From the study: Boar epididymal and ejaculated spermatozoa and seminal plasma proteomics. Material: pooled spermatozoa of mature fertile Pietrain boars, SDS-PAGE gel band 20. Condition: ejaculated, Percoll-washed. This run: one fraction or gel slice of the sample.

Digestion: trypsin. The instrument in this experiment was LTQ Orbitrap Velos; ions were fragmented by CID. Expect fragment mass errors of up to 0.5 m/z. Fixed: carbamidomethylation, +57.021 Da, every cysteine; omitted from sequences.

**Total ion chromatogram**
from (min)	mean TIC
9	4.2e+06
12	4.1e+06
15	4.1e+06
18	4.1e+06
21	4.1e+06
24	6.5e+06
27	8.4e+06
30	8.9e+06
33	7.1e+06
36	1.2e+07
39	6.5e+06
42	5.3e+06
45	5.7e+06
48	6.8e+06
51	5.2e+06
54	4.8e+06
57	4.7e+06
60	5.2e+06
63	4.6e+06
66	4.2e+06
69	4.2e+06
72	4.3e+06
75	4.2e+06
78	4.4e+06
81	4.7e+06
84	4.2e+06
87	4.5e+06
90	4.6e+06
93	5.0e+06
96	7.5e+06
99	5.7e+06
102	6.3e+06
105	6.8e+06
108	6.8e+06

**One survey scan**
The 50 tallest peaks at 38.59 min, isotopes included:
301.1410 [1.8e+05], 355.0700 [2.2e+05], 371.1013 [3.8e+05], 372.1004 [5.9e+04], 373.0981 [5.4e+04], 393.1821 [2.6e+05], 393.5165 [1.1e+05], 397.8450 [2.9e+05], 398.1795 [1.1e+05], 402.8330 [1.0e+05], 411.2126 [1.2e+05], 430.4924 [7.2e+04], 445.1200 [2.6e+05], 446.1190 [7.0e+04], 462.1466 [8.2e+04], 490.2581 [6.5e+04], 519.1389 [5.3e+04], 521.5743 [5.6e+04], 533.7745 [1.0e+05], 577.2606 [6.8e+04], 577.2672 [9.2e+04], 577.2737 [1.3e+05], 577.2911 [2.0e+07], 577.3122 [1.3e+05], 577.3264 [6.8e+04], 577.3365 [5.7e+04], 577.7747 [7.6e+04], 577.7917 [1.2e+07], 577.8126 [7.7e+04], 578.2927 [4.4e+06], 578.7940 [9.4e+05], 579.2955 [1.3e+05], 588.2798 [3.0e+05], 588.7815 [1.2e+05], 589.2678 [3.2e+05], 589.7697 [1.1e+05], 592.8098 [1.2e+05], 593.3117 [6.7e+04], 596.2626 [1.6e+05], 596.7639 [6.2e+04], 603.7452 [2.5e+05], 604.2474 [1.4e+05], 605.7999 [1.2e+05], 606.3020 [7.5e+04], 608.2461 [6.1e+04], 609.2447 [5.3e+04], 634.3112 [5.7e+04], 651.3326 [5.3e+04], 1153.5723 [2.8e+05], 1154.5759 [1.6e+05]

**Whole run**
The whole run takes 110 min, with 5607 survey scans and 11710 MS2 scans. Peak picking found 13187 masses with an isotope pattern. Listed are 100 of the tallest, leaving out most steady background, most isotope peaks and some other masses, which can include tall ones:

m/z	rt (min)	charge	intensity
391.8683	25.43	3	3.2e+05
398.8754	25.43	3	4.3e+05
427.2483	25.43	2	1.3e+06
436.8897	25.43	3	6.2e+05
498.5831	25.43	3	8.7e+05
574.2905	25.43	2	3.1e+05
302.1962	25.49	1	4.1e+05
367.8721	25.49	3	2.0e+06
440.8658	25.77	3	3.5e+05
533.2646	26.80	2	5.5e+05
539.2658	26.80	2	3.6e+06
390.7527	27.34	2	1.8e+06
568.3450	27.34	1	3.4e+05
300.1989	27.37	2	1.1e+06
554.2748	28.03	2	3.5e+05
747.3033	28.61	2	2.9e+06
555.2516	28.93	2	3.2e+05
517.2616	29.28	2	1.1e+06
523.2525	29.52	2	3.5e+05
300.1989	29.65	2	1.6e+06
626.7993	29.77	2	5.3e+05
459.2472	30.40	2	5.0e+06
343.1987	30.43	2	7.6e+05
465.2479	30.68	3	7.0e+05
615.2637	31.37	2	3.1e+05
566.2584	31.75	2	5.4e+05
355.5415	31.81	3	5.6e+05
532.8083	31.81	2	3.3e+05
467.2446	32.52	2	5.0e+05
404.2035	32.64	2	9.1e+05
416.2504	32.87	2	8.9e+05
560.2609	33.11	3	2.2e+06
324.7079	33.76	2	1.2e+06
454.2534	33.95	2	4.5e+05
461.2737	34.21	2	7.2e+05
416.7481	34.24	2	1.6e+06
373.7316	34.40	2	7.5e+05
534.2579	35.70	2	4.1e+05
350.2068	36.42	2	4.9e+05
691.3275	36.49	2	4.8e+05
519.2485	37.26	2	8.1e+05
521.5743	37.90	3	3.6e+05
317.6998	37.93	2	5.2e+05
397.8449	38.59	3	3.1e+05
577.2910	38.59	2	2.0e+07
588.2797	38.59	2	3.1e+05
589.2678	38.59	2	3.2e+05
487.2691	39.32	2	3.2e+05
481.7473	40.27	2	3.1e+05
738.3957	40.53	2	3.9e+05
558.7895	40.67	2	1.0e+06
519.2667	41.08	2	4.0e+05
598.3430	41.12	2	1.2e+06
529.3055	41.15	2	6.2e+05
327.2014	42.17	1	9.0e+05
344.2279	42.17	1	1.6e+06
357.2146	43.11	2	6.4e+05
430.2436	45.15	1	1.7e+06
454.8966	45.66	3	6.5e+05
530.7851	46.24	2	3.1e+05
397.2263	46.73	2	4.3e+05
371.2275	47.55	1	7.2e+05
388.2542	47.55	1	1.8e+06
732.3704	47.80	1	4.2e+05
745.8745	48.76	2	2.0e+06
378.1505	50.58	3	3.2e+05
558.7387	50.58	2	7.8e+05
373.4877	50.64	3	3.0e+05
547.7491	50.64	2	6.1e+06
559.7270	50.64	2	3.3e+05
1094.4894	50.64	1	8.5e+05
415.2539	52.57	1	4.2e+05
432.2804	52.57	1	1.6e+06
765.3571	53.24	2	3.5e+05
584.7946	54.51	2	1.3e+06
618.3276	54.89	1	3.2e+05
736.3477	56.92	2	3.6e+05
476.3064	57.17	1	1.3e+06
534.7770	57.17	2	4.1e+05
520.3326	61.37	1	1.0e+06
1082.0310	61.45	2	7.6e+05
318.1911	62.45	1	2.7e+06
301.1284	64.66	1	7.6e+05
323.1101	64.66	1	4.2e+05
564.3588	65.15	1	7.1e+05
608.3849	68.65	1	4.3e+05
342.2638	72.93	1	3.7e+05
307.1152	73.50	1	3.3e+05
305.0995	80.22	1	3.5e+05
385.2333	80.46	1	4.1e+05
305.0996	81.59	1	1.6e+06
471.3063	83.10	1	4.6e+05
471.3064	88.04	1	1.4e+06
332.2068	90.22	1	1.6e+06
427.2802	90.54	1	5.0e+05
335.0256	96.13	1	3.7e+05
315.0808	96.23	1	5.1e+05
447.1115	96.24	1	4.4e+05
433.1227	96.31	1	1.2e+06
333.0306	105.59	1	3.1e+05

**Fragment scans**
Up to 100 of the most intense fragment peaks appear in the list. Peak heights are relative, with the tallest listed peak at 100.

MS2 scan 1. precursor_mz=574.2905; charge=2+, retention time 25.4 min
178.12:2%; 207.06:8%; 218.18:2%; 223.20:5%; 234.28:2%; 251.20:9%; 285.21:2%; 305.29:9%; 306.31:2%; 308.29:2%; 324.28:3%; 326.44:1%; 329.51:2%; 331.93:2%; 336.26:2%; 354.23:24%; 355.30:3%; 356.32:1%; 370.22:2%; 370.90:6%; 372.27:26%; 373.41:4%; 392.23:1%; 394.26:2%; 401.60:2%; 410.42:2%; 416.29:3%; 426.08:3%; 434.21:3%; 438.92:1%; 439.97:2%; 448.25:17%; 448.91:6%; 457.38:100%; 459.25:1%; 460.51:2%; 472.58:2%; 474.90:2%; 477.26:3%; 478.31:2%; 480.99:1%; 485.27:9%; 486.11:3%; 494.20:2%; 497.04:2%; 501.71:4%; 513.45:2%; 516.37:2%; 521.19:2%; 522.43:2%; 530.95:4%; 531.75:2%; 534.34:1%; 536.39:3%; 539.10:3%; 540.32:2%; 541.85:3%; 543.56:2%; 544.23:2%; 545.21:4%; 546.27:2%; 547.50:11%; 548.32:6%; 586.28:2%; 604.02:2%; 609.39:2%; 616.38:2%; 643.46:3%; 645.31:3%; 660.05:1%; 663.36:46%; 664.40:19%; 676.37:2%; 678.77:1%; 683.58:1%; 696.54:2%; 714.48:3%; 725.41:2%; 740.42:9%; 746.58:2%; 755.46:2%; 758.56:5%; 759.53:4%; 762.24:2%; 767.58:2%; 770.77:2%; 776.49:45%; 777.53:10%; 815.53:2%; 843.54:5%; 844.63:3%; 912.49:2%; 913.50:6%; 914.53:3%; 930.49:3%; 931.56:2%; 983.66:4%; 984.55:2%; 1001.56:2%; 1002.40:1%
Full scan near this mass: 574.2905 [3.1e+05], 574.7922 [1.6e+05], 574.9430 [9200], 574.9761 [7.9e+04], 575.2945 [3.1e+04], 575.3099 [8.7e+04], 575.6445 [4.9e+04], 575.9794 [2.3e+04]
Sequences that fit: {"SFHLTQESAK": "near certain"}
Peak identities:
y2 218.18
y3 305.29
y4 434.21
y6 663.36
y7 776.49
y8++ 457.38
b3 372.27
b4 485.27
b5 586.28
b6 714.48
b7 843.54
b8 930.49
b9 1001.56
y4-H2O 416.29
y6-H2O 645.31
y7-H2O 758.56
y8-H2O++ 448.25
b3-H2O 354.23
b8-H2O 912.49
b3-H2O iso1 355.30
b3 iso1 373.41
b4 iso1 486.11
y6 iso1 664.40
y7 iso1 777.53
b7 iso1 844.63
b8 iso1 931.56
b9 iso1 1002.40

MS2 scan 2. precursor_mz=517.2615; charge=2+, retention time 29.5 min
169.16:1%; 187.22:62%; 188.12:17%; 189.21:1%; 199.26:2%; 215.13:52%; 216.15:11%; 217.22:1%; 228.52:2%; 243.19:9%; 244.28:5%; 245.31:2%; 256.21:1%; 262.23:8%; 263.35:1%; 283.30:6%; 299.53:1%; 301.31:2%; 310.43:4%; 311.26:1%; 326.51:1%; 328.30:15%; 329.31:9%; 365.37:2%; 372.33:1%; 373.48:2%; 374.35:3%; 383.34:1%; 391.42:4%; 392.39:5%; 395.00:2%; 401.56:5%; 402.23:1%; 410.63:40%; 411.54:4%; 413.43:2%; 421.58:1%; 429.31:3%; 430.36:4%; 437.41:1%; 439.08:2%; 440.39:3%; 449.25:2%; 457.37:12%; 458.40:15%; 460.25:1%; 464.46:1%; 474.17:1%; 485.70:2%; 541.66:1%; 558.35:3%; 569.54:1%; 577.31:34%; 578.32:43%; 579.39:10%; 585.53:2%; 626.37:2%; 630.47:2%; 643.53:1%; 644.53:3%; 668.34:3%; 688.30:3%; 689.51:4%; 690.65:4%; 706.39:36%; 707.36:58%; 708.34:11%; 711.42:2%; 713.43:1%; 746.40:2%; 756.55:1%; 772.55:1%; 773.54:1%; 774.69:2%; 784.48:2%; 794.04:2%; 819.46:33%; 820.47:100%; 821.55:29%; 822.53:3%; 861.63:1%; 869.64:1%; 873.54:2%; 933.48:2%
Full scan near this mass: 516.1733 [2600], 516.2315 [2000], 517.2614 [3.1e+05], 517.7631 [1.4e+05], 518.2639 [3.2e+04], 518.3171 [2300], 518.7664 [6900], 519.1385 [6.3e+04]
Sequences that fit: {"TLLEGEESR": "near certain"}
Peak identities:
y2 262.23
y3 391.42
y5 577.31
y6 706.39
y7 819.46
y7++ 410.63
b2 215.13
b3 328.30
b4 457.37
y3-NH3 374.35
y6-H2O 688.30
b3-H2O 310.43
a2 187.22
a4 429.31

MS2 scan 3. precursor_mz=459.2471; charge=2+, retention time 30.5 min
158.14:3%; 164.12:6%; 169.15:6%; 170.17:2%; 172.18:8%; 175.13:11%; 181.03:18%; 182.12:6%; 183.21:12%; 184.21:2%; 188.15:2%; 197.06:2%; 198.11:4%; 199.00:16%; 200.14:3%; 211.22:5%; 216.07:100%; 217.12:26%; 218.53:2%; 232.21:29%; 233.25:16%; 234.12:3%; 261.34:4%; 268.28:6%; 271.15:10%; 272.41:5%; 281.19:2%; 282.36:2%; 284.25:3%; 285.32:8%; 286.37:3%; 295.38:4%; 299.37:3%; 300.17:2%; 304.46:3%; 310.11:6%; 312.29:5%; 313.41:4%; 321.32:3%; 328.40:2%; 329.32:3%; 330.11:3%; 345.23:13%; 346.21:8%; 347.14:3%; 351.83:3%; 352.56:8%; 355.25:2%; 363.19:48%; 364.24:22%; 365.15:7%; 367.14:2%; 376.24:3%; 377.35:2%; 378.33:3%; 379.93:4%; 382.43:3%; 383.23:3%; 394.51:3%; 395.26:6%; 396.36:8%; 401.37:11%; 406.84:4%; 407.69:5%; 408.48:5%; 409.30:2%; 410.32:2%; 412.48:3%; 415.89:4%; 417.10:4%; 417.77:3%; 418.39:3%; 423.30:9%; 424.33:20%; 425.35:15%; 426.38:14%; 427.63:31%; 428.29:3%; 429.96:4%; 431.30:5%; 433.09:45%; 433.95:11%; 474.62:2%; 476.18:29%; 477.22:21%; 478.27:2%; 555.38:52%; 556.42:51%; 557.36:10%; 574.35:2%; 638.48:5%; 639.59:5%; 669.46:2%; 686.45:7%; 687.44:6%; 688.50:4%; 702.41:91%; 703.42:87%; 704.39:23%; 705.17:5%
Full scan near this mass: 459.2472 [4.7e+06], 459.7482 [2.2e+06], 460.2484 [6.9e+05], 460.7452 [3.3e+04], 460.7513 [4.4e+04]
Sequences that fit: {"SQM[+15.9949]LPLGR": "near certain"}
Peak identities:
y1 175.13
y2 232.21
y3 345.23
y5 555.38
y6 702.41
b2 216.07
b3 363.19
b4 476.18
b6 686.45
y1-NH3 158.14
b2-H2O 198.11
b2-NH3 199.00
a2 188.15

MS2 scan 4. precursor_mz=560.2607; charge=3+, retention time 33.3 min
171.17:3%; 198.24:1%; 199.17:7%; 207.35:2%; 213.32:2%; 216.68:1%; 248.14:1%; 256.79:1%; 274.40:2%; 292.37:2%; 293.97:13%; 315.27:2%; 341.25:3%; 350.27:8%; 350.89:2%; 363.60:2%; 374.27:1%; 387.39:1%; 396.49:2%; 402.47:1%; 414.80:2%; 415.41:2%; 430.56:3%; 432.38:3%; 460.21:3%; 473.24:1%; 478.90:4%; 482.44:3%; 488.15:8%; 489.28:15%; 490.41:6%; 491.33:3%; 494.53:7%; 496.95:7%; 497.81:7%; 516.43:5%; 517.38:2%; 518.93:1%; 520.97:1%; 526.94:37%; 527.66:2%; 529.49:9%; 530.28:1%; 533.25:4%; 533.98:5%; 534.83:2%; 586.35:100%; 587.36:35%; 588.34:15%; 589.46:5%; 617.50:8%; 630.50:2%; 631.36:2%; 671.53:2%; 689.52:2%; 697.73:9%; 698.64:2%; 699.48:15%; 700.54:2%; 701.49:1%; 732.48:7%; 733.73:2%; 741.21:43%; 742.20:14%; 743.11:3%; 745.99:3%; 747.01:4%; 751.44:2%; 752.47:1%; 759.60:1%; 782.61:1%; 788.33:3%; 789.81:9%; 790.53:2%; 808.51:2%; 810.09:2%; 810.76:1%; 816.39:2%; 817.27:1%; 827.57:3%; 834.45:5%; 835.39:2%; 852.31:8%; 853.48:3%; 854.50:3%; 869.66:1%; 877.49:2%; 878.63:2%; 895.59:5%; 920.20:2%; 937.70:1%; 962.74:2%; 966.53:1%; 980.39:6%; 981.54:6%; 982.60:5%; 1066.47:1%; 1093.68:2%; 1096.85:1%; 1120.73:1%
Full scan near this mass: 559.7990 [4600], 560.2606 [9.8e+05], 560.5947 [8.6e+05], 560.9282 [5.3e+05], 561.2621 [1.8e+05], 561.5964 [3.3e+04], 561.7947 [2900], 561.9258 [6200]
Sequences that fit: {"TPSCDQYKLPGCPR": "near certain"}
Peak identities:
y3 432.38
y4 489.28
y5 586.35
y5++ 293.97
y6 699.48
y6++ 350.27
y7 827.57
y10++ 617.50
y11++ 697.73
y12++ 741.21
y13++ 789.81
y13+++ 526.94
b2 199.17
b7 852.31
b8 980.39
b9 1093.68
a2 171.17
a5 533.25
y4 iso1 490.41
y5 iso1 587.36
y6 iso1 700.54
b7 iso1 853.48

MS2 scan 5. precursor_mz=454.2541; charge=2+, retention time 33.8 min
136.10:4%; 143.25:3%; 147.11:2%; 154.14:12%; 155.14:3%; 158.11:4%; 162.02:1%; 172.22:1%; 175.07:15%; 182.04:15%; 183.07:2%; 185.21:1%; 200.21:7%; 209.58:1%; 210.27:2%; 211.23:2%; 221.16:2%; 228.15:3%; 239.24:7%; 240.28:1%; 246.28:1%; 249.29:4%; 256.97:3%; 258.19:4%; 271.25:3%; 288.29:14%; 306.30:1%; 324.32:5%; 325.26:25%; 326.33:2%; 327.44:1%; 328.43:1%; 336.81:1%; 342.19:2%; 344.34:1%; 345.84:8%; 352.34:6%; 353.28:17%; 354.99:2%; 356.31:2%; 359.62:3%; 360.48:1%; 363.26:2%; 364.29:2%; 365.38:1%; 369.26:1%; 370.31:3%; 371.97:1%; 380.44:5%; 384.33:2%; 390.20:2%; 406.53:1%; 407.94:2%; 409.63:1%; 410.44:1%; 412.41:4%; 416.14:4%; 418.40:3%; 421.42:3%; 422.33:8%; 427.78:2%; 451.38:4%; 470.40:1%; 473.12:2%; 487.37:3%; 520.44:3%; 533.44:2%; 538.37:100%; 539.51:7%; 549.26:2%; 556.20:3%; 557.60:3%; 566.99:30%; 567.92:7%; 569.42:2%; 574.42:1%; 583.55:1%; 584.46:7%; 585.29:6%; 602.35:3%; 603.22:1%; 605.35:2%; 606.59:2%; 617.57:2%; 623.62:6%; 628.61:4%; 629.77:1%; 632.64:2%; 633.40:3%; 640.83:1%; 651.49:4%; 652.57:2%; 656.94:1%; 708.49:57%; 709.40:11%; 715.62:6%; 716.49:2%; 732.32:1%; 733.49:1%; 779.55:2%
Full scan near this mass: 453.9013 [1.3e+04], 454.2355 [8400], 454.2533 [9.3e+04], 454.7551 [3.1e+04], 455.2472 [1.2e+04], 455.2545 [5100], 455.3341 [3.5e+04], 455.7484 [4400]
Sequences that fit: {"QAGLSYIR": "near certain"}
Peak identities:
y1 175.07
y2 288.29
y3 451.38
y4 538.37
y5 651.49
y6 708.49
y7 779.55
b2 200.21
b4 370.31
y2-NH3 271.25
y4-H2O 520.44
y5-H2O 633.40
y6-H2O++ 345.84
b2-H2O 182.04
b3-H2O 239.24
b4-H2O 352.34
b4-NH3 353.28
b6-H2O 602.35
imm Y 136.10
y4 iso1 539.51
b6-H2O iso1 603.22
y5 iso1 652.57
y6 iso1 709.40

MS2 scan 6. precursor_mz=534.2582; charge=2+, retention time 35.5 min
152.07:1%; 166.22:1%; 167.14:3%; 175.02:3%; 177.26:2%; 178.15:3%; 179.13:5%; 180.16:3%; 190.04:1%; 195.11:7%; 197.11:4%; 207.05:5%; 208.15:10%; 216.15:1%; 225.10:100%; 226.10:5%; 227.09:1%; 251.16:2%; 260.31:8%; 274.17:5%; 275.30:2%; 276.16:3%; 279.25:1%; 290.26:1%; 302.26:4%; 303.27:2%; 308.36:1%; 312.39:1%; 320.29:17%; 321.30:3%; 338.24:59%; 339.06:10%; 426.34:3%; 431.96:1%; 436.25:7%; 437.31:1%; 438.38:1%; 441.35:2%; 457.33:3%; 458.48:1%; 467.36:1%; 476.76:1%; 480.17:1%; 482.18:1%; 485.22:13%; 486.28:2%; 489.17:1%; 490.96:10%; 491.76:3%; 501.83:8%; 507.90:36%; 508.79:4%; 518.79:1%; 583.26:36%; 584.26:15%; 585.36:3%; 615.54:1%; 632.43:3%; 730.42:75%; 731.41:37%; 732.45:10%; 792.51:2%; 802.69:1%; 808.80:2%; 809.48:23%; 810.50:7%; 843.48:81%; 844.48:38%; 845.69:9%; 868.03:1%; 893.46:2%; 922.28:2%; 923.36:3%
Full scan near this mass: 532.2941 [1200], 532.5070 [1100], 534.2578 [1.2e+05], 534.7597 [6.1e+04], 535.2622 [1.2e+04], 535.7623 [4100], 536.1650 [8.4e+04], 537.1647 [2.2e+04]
Sequences that fit: {"SHLFFCTR": "near certain"}
Peak identities:
y1 175.02
y2 276.16
y3 436.25
y4 583.26
y5 730.42
y6 843.48
y7++ 490.96
b2 225.10
b3 338.24
b4 485.22
b5 632.43
b2-H2O 207.05
b2-NH3 208.15
b3-H2O 320.29
a2 197.11
a4 457.33
y3 iso1 437.31
b4 iso1 486.28
y4 iso1 584.26
y5 iso1 731.41
y6 iso1 844.48

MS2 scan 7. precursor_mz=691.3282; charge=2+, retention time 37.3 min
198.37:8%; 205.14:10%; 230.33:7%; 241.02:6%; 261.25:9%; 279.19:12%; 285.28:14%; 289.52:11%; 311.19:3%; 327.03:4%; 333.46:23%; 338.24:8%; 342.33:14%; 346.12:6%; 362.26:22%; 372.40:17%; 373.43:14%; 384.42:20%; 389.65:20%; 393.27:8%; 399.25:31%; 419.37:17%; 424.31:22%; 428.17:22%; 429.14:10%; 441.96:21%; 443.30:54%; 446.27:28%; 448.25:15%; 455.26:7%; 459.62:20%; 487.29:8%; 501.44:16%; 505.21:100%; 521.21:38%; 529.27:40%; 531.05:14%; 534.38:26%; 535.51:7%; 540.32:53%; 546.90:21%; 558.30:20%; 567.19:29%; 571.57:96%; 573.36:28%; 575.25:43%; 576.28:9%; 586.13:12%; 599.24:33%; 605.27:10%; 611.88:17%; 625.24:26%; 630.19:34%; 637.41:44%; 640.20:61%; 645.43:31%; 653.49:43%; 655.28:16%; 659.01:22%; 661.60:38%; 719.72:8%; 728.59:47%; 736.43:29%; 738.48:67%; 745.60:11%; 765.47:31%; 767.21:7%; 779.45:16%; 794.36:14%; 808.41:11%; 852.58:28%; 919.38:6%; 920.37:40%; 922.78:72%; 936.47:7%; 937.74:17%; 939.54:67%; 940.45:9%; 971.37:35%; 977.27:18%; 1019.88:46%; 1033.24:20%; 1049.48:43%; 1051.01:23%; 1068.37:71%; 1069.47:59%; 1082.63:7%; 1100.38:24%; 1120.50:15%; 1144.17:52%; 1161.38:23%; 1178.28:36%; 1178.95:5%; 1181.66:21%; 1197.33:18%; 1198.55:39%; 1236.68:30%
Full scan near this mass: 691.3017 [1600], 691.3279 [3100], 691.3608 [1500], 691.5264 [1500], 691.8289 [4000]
Sequences that fit: {"ALEESNYELEGK": "near certain"}
Peak identities:
y4 446.27
y5 575.25
y6 738.48
y7 852.58
y8 939.54
y9 1068.37
y10 1197.33
y10++ 599.24
b4 443.30
b8 936.47
b9 1049.48
y4-H2O 428.17
y5-NH3 558.30
b8-NH3 919.38
y5 iso1 576.28
y8 iso1 940.45
y9 iso1 1069.47

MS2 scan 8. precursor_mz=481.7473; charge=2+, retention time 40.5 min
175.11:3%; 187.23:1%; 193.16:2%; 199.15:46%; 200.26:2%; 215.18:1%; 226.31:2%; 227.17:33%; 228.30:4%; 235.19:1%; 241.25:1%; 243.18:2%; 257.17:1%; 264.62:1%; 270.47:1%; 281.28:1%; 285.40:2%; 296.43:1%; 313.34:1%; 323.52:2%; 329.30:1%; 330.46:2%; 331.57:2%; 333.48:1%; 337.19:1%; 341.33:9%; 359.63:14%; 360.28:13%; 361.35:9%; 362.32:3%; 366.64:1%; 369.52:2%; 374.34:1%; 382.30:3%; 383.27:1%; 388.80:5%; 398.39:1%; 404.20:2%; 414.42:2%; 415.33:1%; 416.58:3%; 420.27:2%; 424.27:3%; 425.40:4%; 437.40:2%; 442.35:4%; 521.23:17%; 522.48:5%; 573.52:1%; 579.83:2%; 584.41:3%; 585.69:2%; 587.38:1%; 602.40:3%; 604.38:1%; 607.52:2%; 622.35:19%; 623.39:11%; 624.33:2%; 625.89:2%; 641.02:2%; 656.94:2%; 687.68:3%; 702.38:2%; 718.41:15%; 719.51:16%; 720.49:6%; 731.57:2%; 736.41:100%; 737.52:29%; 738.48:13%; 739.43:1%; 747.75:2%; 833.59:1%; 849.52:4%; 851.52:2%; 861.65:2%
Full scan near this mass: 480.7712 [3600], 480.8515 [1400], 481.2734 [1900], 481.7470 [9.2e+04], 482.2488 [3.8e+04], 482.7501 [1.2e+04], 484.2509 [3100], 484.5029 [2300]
Sequences that fit: {"LLNTCWR": "near certain"}
Peak identities:
y1 175.11
y3 521.23
y4 622.35
y5 736.41
y6 849.52
b2 227.17
b3 341.33
b4 442.35
b5 602.40
y5-H2O 718.41
b4-H2O 424.27
b5-H2O 584.41
a2 199.15
a4 414.42
y5 iso1 737.52

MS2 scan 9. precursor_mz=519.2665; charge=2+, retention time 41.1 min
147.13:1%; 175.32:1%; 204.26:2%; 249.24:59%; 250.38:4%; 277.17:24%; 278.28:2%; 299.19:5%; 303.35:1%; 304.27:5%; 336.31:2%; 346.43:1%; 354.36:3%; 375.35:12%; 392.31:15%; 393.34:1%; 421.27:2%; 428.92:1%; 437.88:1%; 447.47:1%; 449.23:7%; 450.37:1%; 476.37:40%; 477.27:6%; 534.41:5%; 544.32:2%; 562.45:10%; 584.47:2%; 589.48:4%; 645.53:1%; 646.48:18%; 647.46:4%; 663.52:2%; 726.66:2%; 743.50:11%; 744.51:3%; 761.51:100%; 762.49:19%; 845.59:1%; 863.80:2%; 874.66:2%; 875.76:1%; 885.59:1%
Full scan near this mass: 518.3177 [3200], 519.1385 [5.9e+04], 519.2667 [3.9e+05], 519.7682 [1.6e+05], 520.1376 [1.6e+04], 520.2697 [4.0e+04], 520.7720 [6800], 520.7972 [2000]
Sequences that fit: {"YLDGLTAER": "near certain"}
Peak identities:
y2 304.27
y3 375.35
y4 476.37
y5 589.48
y6 646.48
y7 761.51
b2 277.17
b3 392.31
b4 449.23
b5 562.45
y7-H2O 743.50
a2 249.24
a5 534.41
b3 iso1 393.34
b4 iso1 450.37
y4 iso1 477.27
y6 iso1 647.46
y7 iso1 762.49

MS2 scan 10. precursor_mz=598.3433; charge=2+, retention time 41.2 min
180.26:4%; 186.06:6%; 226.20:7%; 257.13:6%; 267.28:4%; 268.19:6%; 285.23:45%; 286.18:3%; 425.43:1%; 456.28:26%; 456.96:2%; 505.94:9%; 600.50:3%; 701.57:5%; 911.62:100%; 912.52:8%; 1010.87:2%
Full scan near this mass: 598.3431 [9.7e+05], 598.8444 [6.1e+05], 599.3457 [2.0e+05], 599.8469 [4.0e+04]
Sequences that fit: {"NAVPITPTLNR": "very likely"}
Peak identities:
y5 600.50
y6 701.57
y8 911.62
y8++ 456.28
y9++ 505.94
b2 186.06
b3 285.23
b3-H2O 267.28
b3-NH3 268.19
a3 257.13
y8 iso1 912.52

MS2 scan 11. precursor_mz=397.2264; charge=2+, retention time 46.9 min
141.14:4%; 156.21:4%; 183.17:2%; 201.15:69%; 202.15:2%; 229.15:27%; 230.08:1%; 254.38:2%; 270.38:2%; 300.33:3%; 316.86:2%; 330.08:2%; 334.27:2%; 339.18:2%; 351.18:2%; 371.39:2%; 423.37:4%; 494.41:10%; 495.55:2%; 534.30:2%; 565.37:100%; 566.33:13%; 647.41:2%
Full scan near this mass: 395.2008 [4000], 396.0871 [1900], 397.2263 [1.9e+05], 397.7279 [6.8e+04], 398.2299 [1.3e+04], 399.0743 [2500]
Sequences that fit: {"DIAAYIK": "near certain"}
Peak identities:
y3 423.37
y4 494.41
y5 565.37
b2 229.15
b3 300.33
b5 534.30
b6 647.41
a2 201.15
y4 iso1 495.55
y5 iso1 566.33

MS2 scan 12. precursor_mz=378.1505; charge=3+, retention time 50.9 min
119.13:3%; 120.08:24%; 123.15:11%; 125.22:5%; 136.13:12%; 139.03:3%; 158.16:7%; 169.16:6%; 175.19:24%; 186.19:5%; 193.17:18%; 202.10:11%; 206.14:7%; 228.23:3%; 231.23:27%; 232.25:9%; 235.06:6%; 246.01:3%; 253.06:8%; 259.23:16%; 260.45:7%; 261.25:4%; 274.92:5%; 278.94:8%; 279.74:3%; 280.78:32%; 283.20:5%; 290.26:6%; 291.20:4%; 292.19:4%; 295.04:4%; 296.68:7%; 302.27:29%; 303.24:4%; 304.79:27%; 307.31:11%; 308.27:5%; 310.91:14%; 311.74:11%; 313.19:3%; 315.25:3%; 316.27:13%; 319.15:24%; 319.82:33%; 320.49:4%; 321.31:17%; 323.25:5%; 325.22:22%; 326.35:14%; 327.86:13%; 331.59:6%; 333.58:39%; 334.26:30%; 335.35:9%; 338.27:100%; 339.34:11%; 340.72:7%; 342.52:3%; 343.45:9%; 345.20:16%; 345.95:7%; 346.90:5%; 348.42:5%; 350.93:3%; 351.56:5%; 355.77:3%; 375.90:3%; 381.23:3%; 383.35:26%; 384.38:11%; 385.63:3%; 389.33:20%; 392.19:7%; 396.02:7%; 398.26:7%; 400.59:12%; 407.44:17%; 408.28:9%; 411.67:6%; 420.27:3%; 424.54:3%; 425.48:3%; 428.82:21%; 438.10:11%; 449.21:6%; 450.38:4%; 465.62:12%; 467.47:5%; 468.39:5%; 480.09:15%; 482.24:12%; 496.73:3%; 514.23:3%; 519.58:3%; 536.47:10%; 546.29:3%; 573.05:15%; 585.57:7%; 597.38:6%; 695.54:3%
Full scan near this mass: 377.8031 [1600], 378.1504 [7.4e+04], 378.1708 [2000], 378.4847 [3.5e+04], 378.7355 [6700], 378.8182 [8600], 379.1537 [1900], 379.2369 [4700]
Sequences that fit: {"M[+15.9949]DGFM[+15.9949]GEGTR": "very likely"}
Peak identities:
y1 175.19
y6++ 333.58
y7++ 407.44
b7++ 400.59
y2-NH3 259.23
y3-NH3 316.27

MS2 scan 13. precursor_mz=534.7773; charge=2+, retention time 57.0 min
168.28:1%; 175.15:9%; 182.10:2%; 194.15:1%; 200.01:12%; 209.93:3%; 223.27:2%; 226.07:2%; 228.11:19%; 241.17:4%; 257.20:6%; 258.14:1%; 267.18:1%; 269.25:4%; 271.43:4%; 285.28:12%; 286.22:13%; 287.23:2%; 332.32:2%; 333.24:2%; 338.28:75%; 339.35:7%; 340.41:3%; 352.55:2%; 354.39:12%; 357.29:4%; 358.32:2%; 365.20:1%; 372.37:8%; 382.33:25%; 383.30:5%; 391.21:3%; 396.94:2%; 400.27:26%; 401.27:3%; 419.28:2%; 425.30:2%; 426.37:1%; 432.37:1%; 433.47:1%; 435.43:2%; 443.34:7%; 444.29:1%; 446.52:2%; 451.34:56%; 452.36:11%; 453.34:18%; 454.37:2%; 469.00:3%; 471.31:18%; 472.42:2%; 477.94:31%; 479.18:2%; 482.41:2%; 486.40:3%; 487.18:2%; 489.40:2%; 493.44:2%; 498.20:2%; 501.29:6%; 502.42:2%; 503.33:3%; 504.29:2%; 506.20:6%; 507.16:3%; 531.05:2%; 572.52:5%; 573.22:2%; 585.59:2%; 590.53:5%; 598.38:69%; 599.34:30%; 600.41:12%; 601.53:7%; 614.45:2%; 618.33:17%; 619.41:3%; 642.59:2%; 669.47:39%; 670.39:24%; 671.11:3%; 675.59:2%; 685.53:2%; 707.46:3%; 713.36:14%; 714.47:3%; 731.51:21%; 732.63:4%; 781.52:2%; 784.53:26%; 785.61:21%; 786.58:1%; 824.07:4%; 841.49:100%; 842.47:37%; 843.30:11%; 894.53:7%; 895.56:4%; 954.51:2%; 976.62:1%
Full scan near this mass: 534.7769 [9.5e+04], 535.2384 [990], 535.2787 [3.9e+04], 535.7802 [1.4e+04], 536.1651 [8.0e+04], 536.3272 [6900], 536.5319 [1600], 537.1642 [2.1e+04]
Sequences that fit: {"GGIGDAFLYR": "near certain"}
Peak identities:
y1 175.15
y2 338.28
y3 451.34
y4 598.38
y5 669.47
y6 784.53
y7 841.49
y8 954.51
y8++ 477.94
b3 228.11
b4 285.28
b5 400.27
b6 471.31
b7 618.33
b8 731.51
b9 894.53
b5-H2O 382.33
b6-H2O 453.34
b8-H2O 713.36
a4 257.20
a6 443.34
b5-H2O iso1 383.30
b5 iso1 401.27
y3 iso1 452.36
b6-H2O iso1 454.37
b6 iso1 472.42
y4 iso1 599.34
b7 iso1 619.41
b8-H2O iso1 714.47
b8 iso1 732.63
y7 iso1 842.47
b9 iso1 895.56

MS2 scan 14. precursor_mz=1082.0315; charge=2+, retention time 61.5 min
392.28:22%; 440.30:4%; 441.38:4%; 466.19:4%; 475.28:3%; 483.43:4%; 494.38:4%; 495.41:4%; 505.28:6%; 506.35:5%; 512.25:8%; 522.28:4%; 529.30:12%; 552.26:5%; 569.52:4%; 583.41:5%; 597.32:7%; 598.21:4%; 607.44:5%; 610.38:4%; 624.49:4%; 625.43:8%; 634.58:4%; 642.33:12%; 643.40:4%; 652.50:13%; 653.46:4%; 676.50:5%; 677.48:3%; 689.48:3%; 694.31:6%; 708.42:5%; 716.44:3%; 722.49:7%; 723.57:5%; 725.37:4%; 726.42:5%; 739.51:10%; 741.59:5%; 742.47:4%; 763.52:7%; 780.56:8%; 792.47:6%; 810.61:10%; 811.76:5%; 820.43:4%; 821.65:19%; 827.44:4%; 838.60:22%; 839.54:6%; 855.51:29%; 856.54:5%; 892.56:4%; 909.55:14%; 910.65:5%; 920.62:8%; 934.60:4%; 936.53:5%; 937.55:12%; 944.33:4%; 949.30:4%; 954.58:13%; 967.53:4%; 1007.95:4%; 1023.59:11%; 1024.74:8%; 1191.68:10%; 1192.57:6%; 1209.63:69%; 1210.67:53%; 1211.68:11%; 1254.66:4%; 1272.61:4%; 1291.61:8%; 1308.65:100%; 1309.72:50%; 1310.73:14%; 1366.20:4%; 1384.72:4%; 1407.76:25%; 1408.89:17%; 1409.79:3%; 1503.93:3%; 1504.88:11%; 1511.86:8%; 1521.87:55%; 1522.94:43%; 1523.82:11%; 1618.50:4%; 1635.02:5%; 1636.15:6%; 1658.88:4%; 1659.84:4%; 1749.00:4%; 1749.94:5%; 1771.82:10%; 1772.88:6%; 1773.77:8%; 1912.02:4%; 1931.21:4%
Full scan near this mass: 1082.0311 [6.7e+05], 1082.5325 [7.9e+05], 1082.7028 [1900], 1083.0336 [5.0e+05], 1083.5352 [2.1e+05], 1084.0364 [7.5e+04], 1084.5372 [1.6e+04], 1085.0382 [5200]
Sequences that fit: {"LGEDNINVVEGNEQFISASK": "near certain"}
Peak identities:
y4 392.28
y5 505.28
y6 652.50
y7 780.56
y8 909.55
y9 1023.59
y11 1209.63
y12 1308.65
y13 1407.76
y14 1521.87
y15 1635.02
y16 1749.00
b5 529.30
b6 642.33
b8 855.51
b9 954.58
b12 1254.66
b14 1511.86
b15 1658.88
b16 1771.82
y7-NH3 763.52
y8-NH3 892.56
y11-H2O 1191.68
y12-NH3 1291.61
y14-NH3 1504.88
b5-NH3 512.25
b6-H2O 624.49
b6-NH3 625.43
b7-NH3 739.51
b8-NH3 838.60
b9-H2O 936.53
b9-NH3 937.55
b18-H2O 1912.02
a8 827.44
b6 iso1 643.40
y6 iso1 653.46
b8-NH3 iso1 839.54
b8 iso1 856.54
y8 iso1 910.65
y9 iso1 1024.74
y11 iso1 1210.67
y12 iso1 1309.72
y13 iso1 1408.89
y14 iso1 1522.94
y15 iso1 1636.15
b15 iso1 1659.84
b16 iso1 1772.88

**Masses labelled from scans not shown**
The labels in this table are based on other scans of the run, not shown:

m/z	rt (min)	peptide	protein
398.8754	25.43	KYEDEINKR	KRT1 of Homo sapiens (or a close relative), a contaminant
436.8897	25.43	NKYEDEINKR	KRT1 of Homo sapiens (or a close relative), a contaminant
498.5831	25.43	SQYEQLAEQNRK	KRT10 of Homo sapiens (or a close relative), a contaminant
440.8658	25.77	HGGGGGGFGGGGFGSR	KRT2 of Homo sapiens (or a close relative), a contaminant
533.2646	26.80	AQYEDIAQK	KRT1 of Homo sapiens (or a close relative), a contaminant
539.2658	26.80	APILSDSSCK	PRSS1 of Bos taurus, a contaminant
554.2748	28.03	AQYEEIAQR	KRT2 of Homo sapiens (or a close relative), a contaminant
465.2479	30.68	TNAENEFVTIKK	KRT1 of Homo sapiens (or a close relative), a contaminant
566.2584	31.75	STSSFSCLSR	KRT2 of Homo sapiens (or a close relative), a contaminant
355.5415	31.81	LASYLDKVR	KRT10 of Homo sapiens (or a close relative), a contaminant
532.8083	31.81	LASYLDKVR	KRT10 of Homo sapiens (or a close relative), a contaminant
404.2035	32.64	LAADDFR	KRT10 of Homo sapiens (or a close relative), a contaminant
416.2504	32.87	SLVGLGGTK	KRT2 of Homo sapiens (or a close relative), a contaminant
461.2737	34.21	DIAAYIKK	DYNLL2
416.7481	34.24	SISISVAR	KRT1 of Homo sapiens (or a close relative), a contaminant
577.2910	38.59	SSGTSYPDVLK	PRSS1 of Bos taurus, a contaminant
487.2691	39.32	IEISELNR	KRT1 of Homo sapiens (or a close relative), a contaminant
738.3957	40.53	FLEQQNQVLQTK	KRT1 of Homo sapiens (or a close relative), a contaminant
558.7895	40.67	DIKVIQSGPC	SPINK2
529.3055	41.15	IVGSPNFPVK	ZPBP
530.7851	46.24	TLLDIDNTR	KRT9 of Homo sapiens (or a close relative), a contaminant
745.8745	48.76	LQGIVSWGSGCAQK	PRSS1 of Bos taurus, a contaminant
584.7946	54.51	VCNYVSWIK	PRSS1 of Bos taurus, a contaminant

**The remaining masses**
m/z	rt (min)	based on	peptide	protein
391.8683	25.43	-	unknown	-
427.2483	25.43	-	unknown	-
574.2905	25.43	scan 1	SFHLTQESAK	ZPBP
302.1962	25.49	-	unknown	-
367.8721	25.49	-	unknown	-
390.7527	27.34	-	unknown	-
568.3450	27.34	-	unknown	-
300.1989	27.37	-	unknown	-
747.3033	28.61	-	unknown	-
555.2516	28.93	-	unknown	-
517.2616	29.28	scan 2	TLLEGEESR	KRT1 of Homo sapiens (or a close relative), a contaminant
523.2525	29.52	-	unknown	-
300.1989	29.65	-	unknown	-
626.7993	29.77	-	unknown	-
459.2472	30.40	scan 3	SQM[+15.9949]LPLGR	SPESP1
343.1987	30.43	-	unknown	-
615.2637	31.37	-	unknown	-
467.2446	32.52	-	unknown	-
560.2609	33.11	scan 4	TPSCDQYKLPGCPR	SPINK2
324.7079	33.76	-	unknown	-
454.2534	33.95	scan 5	QAGLSYIR	ATP synthase F1 subunit epsilon (A0A8D0X6E8)
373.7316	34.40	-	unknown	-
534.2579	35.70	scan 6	SHLFFCTR	Sperm-associated acrosin inhibitor (P26461)
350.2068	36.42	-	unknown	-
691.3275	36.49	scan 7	ALEESNYELEGK	KRT10 of Homo sapiens (or a close relative), a contaminant
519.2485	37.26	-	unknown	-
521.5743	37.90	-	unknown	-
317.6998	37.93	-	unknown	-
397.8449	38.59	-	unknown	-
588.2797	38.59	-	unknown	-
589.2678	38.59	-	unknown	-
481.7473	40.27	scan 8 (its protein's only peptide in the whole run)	LLNTCWR	Beta-defensin (A0A8D1V203) (rests on one peptide)
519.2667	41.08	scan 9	YLDGLTAER	KRT2 of Homo sapiens (or a close relative), a contaminant
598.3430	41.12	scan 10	NAVPITPTLNR	CSN1S2 of Bos taurus, a contaminant
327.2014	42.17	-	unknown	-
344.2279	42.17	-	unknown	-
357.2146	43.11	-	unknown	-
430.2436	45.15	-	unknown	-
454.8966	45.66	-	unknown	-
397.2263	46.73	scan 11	DIAAYIK	DYNLL2
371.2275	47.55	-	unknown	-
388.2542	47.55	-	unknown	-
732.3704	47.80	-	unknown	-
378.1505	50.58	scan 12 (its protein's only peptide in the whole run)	M[+15.9949]DGFM[+15.9949]GEGTR	MYO10 (rests on one peptide)
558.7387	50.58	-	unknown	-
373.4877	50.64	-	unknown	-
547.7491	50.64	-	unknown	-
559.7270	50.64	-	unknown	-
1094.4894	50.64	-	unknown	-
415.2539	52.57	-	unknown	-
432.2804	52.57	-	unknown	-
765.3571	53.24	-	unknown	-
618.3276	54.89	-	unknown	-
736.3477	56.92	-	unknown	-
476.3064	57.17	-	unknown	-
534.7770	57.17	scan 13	GGIGDAFLYR	COX7A2
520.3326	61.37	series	probably an ethoxylated polymer, one of a series 44.026 Da apart in neutral mass	-
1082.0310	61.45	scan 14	LGEDNINVVEGNEQFISASK	PRSS1 of Bos taurus, a contaminant
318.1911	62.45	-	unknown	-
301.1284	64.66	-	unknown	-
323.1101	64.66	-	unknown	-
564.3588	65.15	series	probably an ethoxylated polymer, one of a series 44.026 Da apart in neutral mass	-
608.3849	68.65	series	probably an ethoxylated polymer, one of a series 44.026 Da apart in neutral mass	-
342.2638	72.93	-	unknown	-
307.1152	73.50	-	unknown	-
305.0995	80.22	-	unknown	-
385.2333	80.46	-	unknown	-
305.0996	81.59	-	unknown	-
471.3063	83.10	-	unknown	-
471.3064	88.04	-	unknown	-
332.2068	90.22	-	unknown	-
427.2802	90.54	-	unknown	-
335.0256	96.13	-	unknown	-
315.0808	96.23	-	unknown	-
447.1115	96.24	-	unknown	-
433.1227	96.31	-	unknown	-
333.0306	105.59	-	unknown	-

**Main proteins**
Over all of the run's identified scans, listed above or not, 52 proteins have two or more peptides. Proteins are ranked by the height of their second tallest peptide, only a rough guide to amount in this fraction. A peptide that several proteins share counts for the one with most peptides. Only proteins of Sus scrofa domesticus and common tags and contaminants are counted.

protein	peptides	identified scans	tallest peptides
Serine protease 1 (PRSS1, P00760, Bos taurus), a common contaminant	11	135	2.0e+07 3.6e+06 2.0e+06
Keratin, type II cytoskeletal 1 (KRT1, P04264, Homo sapiens), a common contaminant	28	134	2.0e+06 1.6e+06 1.1e+06
Serine protease inhibitor Kazal-type 1 (SPINK2, A0A4X1TSF7)	4	38	2.2e+06 1.0e+06 2.4e+04
Keratin, type I cytoskeletal 10 (KRT10, P13645, Homo sapiens), a common contaminant	22	94	9.1e+05 8.7e+05 5.6e+05
Keratin, type II cytoskeletal 2 epidermal (KRT2, P35908, Homo sapiens), a common contaminant	15	64	8.9e+05 6.4e+05 5.4e+05
Dynein light chain (DYNLL2, A0A4X1SKB8)	6	20	7.2e+05 4.3e+05 1.5e+05
Zona pellucida-binding protein 1 (ZPBP, Q29108)	6	17	6.2e+05 3.1e+05 2.8e+05
ATP synthase F1 subunit epsilon (A0A8D0X6E8)	2	4	4.5e+05 2.8e+05
Sperm-associated acrosin inhibitor (P26461)	8	48	4.1e+05 2.6e+05 2.5e+05
Alpha-S2-casein (CSN1S2, P02663, Bos taurus), a common contaminant	5	17	1.2e+06 2.6e+05 9.0e+04
Sperm equatorial segment protein 1 (SPESP1, A0A8D1HK53)	3	22	5.0e+06 2.5e+05 3.2e+04
Polyubiquitin-C (UBC, P0CG68) (or a close relative)	6	40	1.1e+06 2.1e+05 1.7e+05
Keratin, type I cytoskeletal 9 (KRT9, P35527, Homo sapiens), a common contaminant	8	15	3.1e+05 2.0e+05 6.4e+04
Cytochrome b-c1 complex subunit Rieske, mitochondrial (A0A480EHC1)	2	8	3.7e+05 1.2e+05
Keratin, type I cytoskeletal 16 (KRT16, P08779, Homo sapiens), a common contaminant	9	28	2.0e+05 1.0e+05 9.0e+04
Keratin, type II cytoskeletal 6A (KRT6A, P02538, Homo sapiens), a common contaminant	9	35	1.8e+05 9.2e+04 6.2e+04
Kappa-casein (CSN3, P02668, Bos taurus), a common contaminant	2	8	1.1e+05 7.5e+04
Keratin, type II cytoskeletal 5 (KRT5, P13647, Homo sapiens), a common contaminant	8	25	2.4e+05 7.3e+04 5.4e+04
Cytochrome c oxidase subunit 7A2, mitochondrial (COX7A2, A0A8D0J6Y5)	2	4	4.1e+05 5.7e+04
Beta-lactoglobulin (LGB, P02754, Bos taurus), a common contaminant	4	13	7.2e+04 4.6e+04 3.6e+04
Keratin, type I cytoskeletal 14 (KRT14, P02533, Homo sapiens), a common contaminant	3	15	1.3e+05 2.5e+04 4800
Alpha-S1-casein (CSN1S1, P02662, Bos taurus), a common contaminant	4	6	2.2e+05 2.3e+04 1.0e+04
Acrosin (ACR, P08001)	6	13	4.3e+04 2.1e+04 6600
Hornerin (HRNR, Q86YZ3, Homo sapiens), a common contaminant	3	5	4.7e+04 2.0e+04 0
Tubulin beta 4B class IVb (TUBB4B, A0A287A217)	2	5	2.9e+04 1.9e+04
Peroxiredoxin-5 (PRDX5, A0A8D0VPF4)	3	7	1.8e+04 1.7e+04 8000
WAP domain-containing protein (WFDC10AL, A0A8D0J2P9)	2	8	1.7e+05 1.3e+04
CUB domain-containing protein (A0A8D0Z4N5)	4	15	1.5e+04 1.2e+04 8800
Heat shock 70 kDa protein 1-like (HSPA1L, A5A8V7)	3	6	2.4e+04 1.2e+04 5900
Amine oxidase (IL4I1, A0A8D0TQD1)	3	8	1.9e+04 1.1e+04 5900
Seminal plasma protein pB1 (P80964)	2	3	1.9e+04 1.1e+04
Tubulin alpha chain (LOC100155138, A0A5G2R278)	2	8	2.8e+04 1.0e+04
Sperm acrosome associated 4 (SPACA4, D5K890)	2	4	2.3e+04 1.0e+04
NADH dehydrogenase [ubiquinone] 1 beta subcomplex subunit 1 (A0A480JM54)	2	4	1.6e+04 9700
Spermadhesin AQN-3 (AQN-3, I7HJH6)	3	16	1.3e+05 9000 8400
Major seminal plasma glycoprotein PSP-I (P35495)	2	7	2.0e+04 8900
Tubulin polymerization promoting protein family member 2 (TPPP2, A0A8D0QLY7)	4	9	1.0e+05 8700 5300
Diazepam-binding inhibitor-like 5 (A0A4X1U377)	3	3	1.7e+04 8500 6200
Beta-defensin 1 (DEFB1, Q6R953)	2	2	1.5e+04 8100
Protein MENT (C4H1orf56, A0A8D0XNL4)	2	5	1.7e+04 7700
Cytochrome c oxidase subunit 7C, mitochondrial (COX7C, Q1W0Y2)	2	3	3.5e+05 7500
Lysozyme like 4 (LYZL4, A0A8D1GZ77)	2	6	2.3e+04 6800
Porcine seminal protein I (PSP-I, A0A8D1XVC0)	3	11	7.3e+04 6700 4700
Cytochrome c oxidase subunit (COX6B2, A0A8D0ZCX2)	2	3	8100 6600
Lactadherin (MFGE8, P79385)	2	3	2.1e+04 6500
ATP synthase subunit beta (ATP5F1B, K7GLT8)	2	3	8800 6400
Epididymal sperm-binding protein 1 (ELSPBP1, Q7YR83)	2	3	9100 6000
Cytochrome b-c1 complex subunit 1, mitochondrial (UQCRC1, A0A4X1T0P2)	2	3	1.9e+04 5700
Junction plakoglobin (Jup, Q8WNW3)	2	2	7500 4500
Albumin (ALB, P02769, Bos taurus), a common contaminant	2	2	6700 4300
Annexin A2 (ANXA2, P19620)	2	3	7200 0
Keratin 8 (KRT8, A0A4X1WBM7)	2	3	1.2e+04 0